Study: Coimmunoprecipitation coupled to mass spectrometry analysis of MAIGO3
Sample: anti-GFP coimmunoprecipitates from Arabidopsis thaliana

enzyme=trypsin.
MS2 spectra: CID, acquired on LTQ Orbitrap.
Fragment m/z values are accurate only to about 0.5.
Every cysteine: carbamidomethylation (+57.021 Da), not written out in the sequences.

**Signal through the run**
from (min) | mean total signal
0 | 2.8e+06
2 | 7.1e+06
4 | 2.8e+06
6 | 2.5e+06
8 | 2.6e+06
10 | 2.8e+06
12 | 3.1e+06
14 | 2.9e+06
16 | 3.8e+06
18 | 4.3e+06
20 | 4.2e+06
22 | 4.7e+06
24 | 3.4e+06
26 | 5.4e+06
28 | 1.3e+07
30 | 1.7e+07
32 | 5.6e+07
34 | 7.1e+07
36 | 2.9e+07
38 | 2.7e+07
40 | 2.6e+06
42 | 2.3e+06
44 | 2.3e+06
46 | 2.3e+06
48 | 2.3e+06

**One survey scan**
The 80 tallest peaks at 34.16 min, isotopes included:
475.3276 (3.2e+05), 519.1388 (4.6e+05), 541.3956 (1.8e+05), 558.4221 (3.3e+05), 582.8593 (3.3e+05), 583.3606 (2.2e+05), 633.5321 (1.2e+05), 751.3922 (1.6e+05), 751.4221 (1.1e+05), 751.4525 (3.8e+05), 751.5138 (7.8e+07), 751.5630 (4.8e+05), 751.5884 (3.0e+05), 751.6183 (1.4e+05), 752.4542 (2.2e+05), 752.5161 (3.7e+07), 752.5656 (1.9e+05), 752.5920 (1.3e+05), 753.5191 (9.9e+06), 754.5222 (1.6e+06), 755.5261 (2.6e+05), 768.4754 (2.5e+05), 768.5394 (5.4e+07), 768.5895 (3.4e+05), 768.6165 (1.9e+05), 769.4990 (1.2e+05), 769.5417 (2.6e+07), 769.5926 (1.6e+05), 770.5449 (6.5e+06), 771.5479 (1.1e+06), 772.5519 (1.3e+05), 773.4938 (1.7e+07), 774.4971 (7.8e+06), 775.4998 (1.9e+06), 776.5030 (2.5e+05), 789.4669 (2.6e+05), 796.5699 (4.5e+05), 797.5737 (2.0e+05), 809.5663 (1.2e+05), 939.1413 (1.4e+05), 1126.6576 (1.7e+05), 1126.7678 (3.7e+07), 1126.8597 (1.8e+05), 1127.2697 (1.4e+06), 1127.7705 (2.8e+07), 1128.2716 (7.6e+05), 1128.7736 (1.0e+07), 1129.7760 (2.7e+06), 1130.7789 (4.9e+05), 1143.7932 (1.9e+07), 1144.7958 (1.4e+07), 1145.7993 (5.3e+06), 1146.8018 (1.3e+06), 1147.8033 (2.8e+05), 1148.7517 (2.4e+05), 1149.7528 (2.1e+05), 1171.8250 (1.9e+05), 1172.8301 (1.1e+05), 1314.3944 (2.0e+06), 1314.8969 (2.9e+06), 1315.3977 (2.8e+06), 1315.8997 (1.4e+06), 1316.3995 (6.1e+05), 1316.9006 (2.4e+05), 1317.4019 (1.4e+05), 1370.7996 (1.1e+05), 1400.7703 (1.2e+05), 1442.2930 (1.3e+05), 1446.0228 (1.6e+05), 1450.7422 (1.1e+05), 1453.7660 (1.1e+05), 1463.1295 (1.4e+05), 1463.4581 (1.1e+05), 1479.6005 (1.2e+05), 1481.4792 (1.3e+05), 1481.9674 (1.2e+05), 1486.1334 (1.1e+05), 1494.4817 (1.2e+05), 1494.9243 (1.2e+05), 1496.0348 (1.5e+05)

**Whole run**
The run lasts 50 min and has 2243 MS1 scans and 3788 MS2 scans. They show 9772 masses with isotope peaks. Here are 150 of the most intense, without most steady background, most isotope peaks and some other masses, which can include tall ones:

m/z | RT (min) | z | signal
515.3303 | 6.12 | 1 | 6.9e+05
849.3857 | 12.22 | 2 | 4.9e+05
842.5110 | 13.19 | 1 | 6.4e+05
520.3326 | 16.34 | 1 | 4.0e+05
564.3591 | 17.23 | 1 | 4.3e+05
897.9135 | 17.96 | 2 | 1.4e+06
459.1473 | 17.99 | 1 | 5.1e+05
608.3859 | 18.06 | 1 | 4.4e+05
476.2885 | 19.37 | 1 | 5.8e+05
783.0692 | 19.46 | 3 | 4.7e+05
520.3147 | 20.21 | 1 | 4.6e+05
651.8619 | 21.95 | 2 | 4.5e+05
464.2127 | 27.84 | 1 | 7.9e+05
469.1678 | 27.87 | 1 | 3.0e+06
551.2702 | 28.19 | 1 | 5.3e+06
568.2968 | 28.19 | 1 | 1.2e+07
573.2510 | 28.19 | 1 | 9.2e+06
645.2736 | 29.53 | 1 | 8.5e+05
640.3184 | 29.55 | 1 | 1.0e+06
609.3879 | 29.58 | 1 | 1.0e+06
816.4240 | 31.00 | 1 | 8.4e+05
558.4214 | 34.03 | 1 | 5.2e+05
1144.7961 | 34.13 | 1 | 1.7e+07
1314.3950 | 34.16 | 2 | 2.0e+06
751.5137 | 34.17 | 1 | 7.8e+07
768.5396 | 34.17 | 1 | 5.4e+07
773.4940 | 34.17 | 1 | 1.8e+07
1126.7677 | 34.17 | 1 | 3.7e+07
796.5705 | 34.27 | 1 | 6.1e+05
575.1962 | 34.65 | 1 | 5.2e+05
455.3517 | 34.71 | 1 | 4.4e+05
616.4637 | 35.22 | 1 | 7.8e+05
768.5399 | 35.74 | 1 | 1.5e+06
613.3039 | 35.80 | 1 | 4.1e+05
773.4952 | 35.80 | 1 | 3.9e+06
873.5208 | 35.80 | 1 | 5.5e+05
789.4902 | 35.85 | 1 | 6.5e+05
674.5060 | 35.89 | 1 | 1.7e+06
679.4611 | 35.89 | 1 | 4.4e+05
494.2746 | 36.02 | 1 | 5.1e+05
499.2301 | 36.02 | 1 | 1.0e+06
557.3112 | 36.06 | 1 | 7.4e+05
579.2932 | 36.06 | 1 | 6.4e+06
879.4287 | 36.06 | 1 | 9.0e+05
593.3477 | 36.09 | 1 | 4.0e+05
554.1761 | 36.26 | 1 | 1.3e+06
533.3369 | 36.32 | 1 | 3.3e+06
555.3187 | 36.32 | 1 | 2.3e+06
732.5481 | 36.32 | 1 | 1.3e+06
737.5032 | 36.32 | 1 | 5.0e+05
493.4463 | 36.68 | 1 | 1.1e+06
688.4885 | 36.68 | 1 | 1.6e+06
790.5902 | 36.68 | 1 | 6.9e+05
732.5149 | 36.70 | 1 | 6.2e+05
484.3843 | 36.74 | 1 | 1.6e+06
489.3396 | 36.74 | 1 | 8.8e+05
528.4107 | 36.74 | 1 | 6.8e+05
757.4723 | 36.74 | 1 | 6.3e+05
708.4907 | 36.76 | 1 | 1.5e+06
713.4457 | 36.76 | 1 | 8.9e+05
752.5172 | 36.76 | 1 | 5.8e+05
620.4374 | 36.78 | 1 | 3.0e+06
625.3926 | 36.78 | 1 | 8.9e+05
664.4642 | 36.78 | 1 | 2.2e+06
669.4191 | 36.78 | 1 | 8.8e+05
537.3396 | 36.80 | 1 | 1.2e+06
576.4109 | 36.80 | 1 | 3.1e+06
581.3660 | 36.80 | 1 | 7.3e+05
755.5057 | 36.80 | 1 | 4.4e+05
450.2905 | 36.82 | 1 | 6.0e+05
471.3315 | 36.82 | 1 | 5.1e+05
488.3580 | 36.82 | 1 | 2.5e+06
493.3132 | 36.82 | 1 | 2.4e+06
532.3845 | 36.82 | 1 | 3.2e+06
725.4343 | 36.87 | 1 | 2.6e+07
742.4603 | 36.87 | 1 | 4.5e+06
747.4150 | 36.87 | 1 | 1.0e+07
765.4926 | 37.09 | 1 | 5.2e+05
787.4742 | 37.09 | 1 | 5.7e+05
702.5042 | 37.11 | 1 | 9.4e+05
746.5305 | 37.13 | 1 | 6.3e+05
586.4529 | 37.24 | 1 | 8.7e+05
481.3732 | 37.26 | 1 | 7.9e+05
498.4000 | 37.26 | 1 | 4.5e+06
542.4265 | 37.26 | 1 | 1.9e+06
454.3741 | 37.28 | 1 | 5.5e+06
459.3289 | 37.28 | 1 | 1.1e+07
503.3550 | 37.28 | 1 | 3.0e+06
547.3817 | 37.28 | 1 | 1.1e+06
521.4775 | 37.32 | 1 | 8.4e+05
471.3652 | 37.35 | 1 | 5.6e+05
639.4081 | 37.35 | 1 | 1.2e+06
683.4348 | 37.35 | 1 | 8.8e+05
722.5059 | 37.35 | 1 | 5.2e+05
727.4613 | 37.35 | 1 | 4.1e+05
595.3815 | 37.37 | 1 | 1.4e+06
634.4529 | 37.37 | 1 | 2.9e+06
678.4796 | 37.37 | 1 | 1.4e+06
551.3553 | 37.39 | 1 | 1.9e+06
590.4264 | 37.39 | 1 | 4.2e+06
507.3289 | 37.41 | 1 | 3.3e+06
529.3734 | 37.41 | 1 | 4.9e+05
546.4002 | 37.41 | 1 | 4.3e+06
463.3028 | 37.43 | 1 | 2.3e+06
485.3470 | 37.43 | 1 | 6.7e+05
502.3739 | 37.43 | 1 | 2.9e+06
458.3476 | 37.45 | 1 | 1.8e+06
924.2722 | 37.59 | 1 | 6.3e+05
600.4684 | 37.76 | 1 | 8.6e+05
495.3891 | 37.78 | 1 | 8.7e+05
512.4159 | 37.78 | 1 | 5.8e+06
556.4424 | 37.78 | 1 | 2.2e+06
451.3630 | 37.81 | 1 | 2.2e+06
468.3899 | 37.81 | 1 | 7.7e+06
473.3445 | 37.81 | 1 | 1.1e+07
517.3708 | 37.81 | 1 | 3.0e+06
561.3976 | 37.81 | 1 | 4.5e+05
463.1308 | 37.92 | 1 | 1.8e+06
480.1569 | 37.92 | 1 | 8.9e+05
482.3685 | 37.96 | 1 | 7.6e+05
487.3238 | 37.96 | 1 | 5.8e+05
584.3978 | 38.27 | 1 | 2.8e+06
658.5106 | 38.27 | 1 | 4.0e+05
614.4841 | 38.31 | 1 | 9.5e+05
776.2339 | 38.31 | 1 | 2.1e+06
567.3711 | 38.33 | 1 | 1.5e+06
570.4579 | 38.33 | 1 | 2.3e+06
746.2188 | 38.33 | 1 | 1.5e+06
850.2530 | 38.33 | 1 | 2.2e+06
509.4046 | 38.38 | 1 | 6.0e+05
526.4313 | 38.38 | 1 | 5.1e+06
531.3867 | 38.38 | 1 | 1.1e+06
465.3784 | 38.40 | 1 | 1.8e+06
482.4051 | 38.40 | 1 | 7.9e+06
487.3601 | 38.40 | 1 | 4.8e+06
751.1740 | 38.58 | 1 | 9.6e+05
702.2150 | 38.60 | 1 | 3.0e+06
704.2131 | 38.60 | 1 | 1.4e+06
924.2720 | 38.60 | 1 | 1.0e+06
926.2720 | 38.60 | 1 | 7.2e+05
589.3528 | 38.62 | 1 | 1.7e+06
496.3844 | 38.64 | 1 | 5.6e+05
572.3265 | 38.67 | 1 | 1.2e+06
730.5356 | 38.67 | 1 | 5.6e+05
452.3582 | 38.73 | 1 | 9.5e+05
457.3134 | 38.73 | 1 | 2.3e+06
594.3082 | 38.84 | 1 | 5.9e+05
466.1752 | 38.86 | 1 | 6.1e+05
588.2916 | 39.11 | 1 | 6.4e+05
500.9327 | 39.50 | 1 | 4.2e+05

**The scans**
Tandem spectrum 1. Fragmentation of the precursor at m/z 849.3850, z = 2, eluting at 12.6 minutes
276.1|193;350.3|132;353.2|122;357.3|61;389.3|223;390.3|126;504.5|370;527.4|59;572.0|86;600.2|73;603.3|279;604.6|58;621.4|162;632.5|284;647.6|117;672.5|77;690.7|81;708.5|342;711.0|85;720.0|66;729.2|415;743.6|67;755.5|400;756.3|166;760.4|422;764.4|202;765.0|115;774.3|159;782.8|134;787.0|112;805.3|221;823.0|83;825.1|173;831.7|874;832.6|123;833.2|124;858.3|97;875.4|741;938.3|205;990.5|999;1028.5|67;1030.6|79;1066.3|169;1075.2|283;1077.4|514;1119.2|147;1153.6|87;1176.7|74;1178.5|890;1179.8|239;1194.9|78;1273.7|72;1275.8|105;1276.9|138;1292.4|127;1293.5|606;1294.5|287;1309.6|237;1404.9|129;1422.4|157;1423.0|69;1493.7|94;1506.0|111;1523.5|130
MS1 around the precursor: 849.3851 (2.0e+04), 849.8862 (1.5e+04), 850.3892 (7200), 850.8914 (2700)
Sequences that fit:
1. GLAYDTSDDQQDITR	99%
Peak labels: 990.5 (y8) | 1178.5 (y10) | 875.4 (y7) | 1293.5 (y11) | 1077.4 (y9) | 760.4 (y6) | 729.2 (y12 2+) | 755.5 (y13-H2O 2+) | 504.5 (y4) | 708.5 (b7) | 1294.5 (y11 isotope) | 632.5 (y5) | 603.3 (b6-H2O) | 1309.6 (b12) | 389.3 (y3) | 805.3 (b8-H2O) | 938.3 (b9) | 764.4 (y13 2+) | 276.1 (y2) | 1066.3 (b10) | 621.4 (b6) | 1422.4 (b13) | 1523.5 (b14) | 1292.4 (b12-NH3) | 647.6 (y11 2+) | 858.3 (y7-NH3) | 1176.7 (b11-H2O) | 743.6 (y6-NH3) | 720.0 (y12-H2O 2+)

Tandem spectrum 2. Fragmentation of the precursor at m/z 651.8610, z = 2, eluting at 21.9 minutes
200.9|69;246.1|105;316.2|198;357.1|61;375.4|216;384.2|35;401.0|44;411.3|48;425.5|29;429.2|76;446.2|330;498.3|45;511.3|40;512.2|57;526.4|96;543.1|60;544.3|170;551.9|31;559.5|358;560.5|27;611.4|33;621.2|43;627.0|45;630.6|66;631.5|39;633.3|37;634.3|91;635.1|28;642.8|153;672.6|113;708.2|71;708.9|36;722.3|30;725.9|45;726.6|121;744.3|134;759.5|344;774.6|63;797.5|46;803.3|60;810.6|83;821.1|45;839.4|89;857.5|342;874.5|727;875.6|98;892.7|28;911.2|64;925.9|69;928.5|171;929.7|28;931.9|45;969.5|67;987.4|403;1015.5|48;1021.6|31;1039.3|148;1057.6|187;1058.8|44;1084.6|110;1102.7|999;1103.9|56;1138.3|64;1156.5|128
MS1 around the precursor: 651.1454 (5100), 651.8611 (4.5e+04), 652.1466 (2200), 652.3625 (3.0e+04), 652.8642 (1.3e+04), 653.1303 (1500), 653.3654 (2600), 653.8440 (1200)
Sequences that fit:
1. SLDLDSIIAEVK	99%
Peak labels: 1102.7 (y10) | 874.5 (y8) | 987.4 (y9) | 559.5 (y5) | 759.5 (y7) | 857.5 (b8) | 446.2 (y4) | 375.4 (y3) | 316.2 (b3) | 1057.6 (b10) | 928.5 (b9) | 544.3 (b5) | 642.8 (precursor-H2O 2+) | 744.3 (b7) | 1156.5 (b11) | 672.6 (y6) | 1084.6 (y10-H2O) | 246.1 (y2) | 875.6 (y8 isotope) | 526.4 (b5-H2O) | 839.4 (b8-H2O) | 200.9 (b2) | 969.5 (y9-H2O) | 357.1 (y3-H2O) | 1103.9 (y10 isotope) | 411.3 (b4-H2O) | 551.9 (y10 2+) | 560.5 (y5 isotope)

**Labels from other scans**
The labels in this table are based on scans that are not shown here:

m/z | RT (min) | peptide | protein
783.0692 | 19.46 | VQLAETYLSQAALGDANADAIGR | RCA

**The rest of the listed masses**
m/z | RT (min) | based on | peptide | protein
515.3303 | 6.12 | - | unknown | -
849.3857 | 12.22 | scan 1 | GLAYDTSDDQQDITR | RCA
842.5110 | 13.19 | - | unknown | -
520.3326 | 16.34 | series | likely an ethoxylated polymer, in a series 44.026 Da apart in neutral mass | -
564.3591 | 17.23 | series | likely an ethoxylated polymer, in a series 44.026 Da apart in neutral mass | -
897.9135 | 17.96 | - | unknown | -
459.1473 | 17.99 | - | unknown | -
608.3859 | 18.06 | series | likely an ethoxylated polymer, in a series 44.026 Da apart in neutral mass | -
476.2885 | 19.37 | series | likely an ethoxylated polymer, in a series 44.026 Da apart in neutral mass | -
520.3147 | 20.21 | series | likely an ethoxylated polymer, in a series 44.026 Da apart in neutral mass | -
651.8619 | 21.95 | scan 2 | SLDLDSIIAEVK | KRT1 of Homo sapiens (or a close relative), a contaminant
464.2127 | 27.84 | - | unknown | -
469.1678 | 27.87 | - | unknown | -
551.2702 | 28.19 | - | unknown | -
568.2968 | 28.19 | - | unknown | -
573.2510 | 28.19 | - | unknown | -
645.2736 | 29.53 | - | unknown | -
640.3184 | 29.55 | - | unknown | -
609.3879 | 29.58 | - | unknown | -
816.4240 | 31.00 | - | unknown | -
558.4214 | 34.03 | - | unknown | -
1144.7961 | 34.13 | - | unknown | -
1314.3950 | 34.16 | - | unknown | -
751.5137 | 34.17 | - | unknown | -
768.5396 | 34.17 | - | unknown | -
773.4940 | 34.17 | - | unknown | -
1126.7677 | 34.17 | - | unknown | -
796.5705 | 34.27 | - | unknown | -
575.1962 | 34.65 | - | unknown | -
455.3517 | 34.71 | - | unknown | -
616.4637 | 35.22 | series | likely an ethoxylated polymer, in a series 44.026 Da apart in neutral mass | -
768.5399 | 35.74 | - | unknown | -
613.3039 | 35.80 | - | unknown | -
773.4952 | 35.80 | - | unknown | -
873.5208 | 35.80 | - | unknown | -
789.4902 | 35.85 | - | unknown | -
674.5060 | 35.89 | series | likely an ethoxylated polymer, in a series 44.026 Da apart in neutral mass | -
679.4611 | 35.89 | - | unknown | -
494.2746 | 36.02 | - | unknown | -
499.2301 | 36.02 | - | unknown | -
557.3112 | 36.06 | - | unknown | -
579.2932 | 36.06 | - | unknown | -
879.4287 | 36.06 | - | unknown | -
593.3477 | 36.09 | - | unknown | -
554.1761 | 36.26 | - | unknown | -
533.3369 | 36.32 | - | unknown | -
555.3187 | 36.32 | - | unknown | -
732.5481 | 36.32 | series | likely an ethoxylated polymer, in a series 44.026 Da apart in neutral mass | -
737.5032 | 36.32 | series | likely an ethoxylated polymer, in a series 44.026 Da apart in neutral mass | -
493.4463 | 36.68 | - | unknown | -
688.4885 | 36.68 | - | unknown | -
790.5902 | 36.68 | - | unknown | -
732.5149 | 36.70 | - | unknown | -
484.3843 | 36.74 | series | likely an ethoxylated polymer, in a series 44.026 Da apart in neutral mass | -
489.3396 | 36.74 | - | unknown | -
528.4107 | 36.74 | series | likely an ethoxylated polymer, in a series 44.026 Da apart in neutral mass | -
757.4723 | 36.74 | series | likely an ethoxylated polymer, in a series 44.026 Da apart in neutral mass | -
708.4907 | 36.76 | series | likely an ethoxylated polymer, in a series 44.026 Da apart in neutral mass | -
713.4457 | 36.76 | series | likely an ethoxylated polymer, in a series 44.026 Da apart in neutral mass | -
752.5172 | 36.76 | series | likely an ethoxylated polymer, in a series 44.026 Da apart in neutral mass | -
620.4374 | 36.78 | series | likely an ethoxylated polymer, in a series 44.026 Da apart in neutral mass | -
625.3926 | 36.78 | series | likely an ethoxylated polymer, in a series 44.026 Da apart in neutral mass | -
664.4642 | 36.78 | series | likely an ethoxylated polymer, in a series 44.026 Da apart in neutral mass | -
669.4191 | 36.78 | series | likely an ethoxylated polymer, in a series 44.026 Da apart in neutral mass | -
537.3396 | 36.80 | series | likely an ethoxylated polymer, in a series 44.026 Da apart in neutral mass | -
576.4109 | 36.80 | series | likely an ethoxylated polymer, in a series 44.026 Da apart in neutral mass | -
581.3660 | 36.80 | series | likely an ethoxylated polymer, in a series 44.026 Da apart in neutral mass | -
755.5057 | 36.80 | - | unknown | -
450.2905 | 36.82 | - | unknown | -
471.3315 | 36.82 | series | likely an ethoxylated polymer, in a series 44.026 Da apart in neutral mass | -
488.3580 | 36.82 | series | likely an ethoxylated polymer, in a series 44.026 Da apart in neutral mass | -
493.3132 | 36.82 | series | likely an ethoxylated polymer, in a series 44.026 Da apart in neutral mass | -
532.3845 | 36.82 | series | likely an ethoxylated polymer, in a series 44.026 Da apart in neutral mass | -
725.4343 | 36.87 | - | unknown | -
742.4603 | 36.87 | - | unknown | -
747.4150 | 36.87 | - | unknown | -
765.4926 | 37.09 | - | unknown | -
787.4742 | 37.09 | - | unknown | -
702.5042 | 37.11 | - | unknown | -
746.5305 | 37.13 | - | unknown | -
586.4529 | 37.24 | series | likely an ethoxylated polymer, in a series 44.026 Da apart in neutral mass | -
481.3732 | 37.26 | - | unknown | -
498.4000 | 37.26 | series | likely an ethoxylated polymer, in a series 44.026 Da apart in neutral mass | -
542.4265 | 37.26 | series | likely an ethoxylated polymer, in a series 44.026 Da apart in neutral mass | -
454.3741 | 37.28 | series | likely an ethoxylated polymer, in a series 44.026 Da apart in neutral mass | -
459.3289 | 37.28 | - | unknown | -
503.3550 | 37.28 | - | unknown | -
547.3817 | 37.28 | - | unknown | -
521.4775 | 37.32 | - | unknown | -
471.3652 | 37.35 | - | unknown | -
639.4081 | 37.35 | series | likely an ethoxylated polymer, in a series 44.026 Da apart in neutral mass | -
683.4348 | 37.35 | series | likely an ethoxylated polymer, in a series 44.026 Da apart in neutral mass | -
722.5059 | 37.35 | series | likely an ethoxylated polymer, in a series 44.026 Da apart in neutral mass | -
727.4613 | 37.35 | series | likely an ethoxylated polymer, in a series 44.026 Da apart in neutral mass | -
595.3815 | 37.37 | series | likely an ethoxylated polymer, in a series 44.026 Da apart in neutral mass | -
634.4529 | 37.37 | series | likely an ethoxylated polymer, in a series 44.026 Da apart in neutral mass | -
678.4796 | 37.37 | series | likely an ethoxylated polymer, in a series 44.026 Da apart in neutral mass | -
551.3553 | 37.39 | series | likely an ethoxylated polymer, in a series 44.026 Da apart in neutral mass | -
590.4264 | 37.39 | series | likely an ethoxylated polymer, in a series 44.026 Da apart in neutral mass | -
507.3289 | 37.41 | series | likely an ethoxylated polymer, in a series 44.026 Da apart in neutral mass | -
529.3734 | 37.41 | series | likely an ethoxylated polymer, in a series 44.026 Da apart in neutral mass | -
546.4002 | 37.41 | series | likely an ethoxylated polymer, in a series 44.026 Da apart in neutral mass | -
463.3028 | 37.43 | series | likely an ethoxylated polymer, in a series 44.026 Da apart in neutral mass | -
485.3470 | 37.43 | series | likely an ethoxylated polymer, in a series 44.026 Da apart in neutral mass | -
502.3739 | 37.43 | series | likely an ethoxylated polymer, in a series 44.026 Da apart in neutral mass | -
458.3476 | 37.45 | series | likely an ethoxylated polymer, in a series 44.026 Da apart in neutral mass | -
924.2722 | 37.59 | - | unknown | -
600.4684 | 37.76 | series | likely an ethoxylated polymer, in a series 44.026 Da apart in neutral mass | -
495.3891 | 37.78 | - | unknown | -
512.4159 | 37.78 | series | likely an ethoxylated polymer, in a series 44.026 Da apart in neutral mass | -
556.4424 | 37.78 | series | likely an ethoxylated polymer, in a series 44.026 Da apart in neutral mass | -
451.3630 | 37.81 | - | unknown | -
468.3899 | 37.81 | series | likely an ethoxylated polymer, in a series 44.026 Da apart in neutral mass | -
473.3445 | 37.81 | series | likely an ethoxylated polymer, in a series 44.026 Da apart in neutral mass | -
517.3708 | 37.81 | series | likely an ethoxylated polymer, in a series 44.026 Da apart in neutral mass | -
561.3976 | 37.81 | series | likely an ethoxylated polymer, in a series 44.026 Da apart in neutral mass | -
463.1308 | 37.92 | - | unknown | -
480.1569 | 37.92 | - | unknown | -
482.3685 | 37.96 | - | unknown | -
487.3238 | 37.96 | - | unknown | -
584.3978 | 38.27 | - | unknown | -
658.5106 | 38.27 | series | likely an ethoxylated polymer, in a series 44.026 Da apart in neutral mass | -
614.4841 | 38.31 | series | likely an ethoxylated polymer, in a series 44.026 Da apart in neutral mass | -
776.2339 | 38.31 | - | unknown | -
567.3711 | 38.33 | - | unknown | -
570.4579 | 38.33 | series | likely an ethoxylated polymer, in a series 44.026 Da apart in neutral mass | -
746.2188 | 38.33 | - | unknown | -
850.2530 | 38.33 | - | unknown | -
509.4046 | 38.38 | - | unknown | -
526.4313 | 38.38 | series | likely an ethoxylated polymer, in a series 44.026 Da apart in neutral mass | -
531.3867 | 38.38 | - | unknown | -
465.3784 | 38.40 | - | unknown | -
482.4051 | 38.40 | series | likely an ethoxylated polymer, in a series 44.026 Da apart in neutral mass | -
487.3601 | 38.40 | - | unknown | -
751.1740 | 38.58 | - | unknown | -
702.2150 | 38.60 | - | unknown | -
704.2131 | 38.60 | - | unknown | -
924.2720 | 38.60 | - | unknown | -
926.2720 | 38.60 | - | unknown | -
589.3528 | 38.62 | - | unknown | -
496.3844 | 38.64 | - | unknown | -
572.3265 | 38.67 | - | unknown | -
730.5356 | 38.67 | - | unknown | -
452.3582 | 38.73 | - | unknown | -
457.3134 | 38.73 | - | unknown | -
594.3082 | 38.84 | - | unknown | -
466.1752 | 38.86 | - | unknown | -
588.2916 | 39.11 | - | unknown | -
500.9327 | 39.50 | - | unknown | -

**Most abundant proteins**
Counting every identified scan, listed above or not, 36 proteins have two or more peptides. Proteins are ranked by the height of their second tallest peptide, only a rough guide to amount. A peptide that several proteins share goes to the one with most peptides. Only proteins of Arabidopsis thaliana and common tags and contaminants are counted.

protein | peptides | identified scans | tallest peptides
Trypsin (P00761, Sus scrofa), a common contaminant | 7 | 10 | 9.9e+05 6.6e+05 1.3e+05
Ribulose bisphosphate carboxylase/oxygenase activase, chloroplastic (RCA, P10896) | 25 | 46 | 4.9e+05 4.7e+05 3.3e+05
Ribulose bisphosphate carboxylase large chain (rbcL, O03042) | 17 | 22 | 2.9e+05 2.4e+05 1.7e+05
Keratin, type II cytoskeletal 1 (KRT1, P04264, Homo sapiens), a common contaminant | 28 | 35 | 4.5e+05 2.3e+05 2.1e+05
Elongation factor Tu, chloroplastic (TUFA, P17745) | 16 | 24 | 2.4e+05 2.1e+05 1.3e+05
ATP synthase subunit alpha, chloroplastic (atpA, P56757) | 16 | 19 | 1.8e+05 1.7e+05 1.2e+05
Myrosinase 2 (TGG2, Q9C5C2) | 11 | 14 | 1.8e+05 1.5e+05 1.3e+05
Keratin, type I cytoskeletal 10 (KRT10, P13645, Homo sapiens), a common contaminant | 23 | 26 | 1.6e+05 1.3e+05 7.1e+04
Keratin, type I cytoskeletal 14 (KRT14, P02533, Homo sapiens), a common contaminant | 9 | 9 | 7.3e+04 7.1e+04 4.6e+04
Keratin, type I cytoskeletal 9 (KRT9, P35527, Homo sapiens), a common contaminant | 18 | 22 | 9.3e+04 6.2e+04 6.0e+04
Aminomethyltransferase, mitochondrial (GDCST, O65396) | 7 | 8 | 6.7e+04 6.0e+04 3.3e+04
Glyceraldehyde-3-phosphate dehydrogenase GAPC2, cytosolic (GAPC2, Q9FX54) (or a close relative) | 6 | 8 | 1.3e+05 4.9e+04 2.4e+04
Glutamine synthetase, chloroplastic/mitochondrial (GLN2, Q43127) | 3 | 4 | 5.3e+04 4.9e+04 8500
Keratin, type II cytoskeletal 6A (KRT6A, P02538, Homo sapiens), a common contaminant | 9 | 9 | 5.2e+04 4.1e+04 3.2e+04
Keratin, type II cytoskeletal 2 epidermal (KRT2, P35908, Homo sapiens), a common contaminant | 12 | 13 | 5.1e+04 3.9e+04 3.6e+04
Actin-7 (ACT7, P53492) | 5 | 5 | 5.1e+04 3.4e+04 1.8e+04
Photosystem II CP47 reaction center protein (psbB, P56777) | 10 | 11 | 3.0e+04 3.0e+04 2.4e+04
Elongation factor 1-alpha 1 (A1, P0DH99) | 9 | 13 | 1.7e+05 2.7e+04 2.3e+04
Keratin, type I cytoskeletal 16 (KRT16, P08779, Homo sapiens), a common contaminant | 6 | 6 | 3.2e+04 2.5e+04 1.7e+04
Eukaryotic initiation factor 4A-1 (EIF4A1, P41376) (or a close relative) | 2 | 2 | 7.1e+04 2.5e+04
Ribulose bisphosphate carboxylase small subunit 2B, chloroplastic (RBCS-2B, P10797) (or a close relative) | 2 | 2 | 6.4e+04 2.5e+04
Trans-Golgi network-localized SYP41-interacting protein 1 (TNO1, F4I9A2) | 3 | 3 | 2.3e+04 2.2e+04 1.1e+04
Serine/arginine-rich splicing factor RS41 (RS41, P92966) | 2 | 2 | 3.6e+04 2.2e+04
Tubulin alpha-2 chain (TUBA2, B9DGT7) (or a close relative) | 4 | 5 | 5.6e+04 2.0e+04 1.3e+04
Serine--glyoxylate aminotransferase (AGT1, Q56YA5) | 4 | 4 | 3.8e+04 2.0e+04 1.4e+04
Photosystem II CP43 reaction center protein (psbC, P56778) | 4 | 5 | 9.5e+04 1.9e+04 1.6e+04
Phosphoglycerate kinase 1, chloroplastic (PGK1, Q9LD57) | 4 | 4 | 3.7e+04 1.7e+04 9500
ATP synthase subunit beta, chloroplastic (atpB, P19366) | 3 | 3 | 1.9e+04 1.7e+04 1.3e+04
Keratin, type II cytoskeletal 5 (KRT5, P13647, Homo sapiens), a common contaminant | 3 | 3 | 4.3e+04 1.7e+04 9800
Glyceraldehyde-3-phosphate dehydrogenase GAPB, chloroplastic (GAPB, P25857) | 2 | 2 | 4.7e+04 1.7e+04
Tubulin beta-4 chain (TUBB4, P24636) (or a close relative) | 3 | 3 | 6.0e+04 1.6e+04 1.4e+04
Fructose-bisphosphate aldolase 2, chloroplastic (FBA2, Q944G9) | 2 | 2 | 2.7e+04 1.5e+04
Actin-8 (ACT8, Q96293) (or a close relative) | 2 | 2 | 5.3e+04 1.3e+04
GDSL esterase/lipase ESM1 (ESM1, Q9LJG3) | 2 | 2 | 1.8e+04 1.3e+04
Keratin, type II cytoskeletal 6B (KRT6B, P04259, Homo sapiens), a common contaminant | 2 | 2 | 2.0e+04 1.2e+04
Fructose-bisphosphate aldolase 1, chloroplastic (FBA1, Q9SJU4) | 2 | 2 | 1.5e+04 9800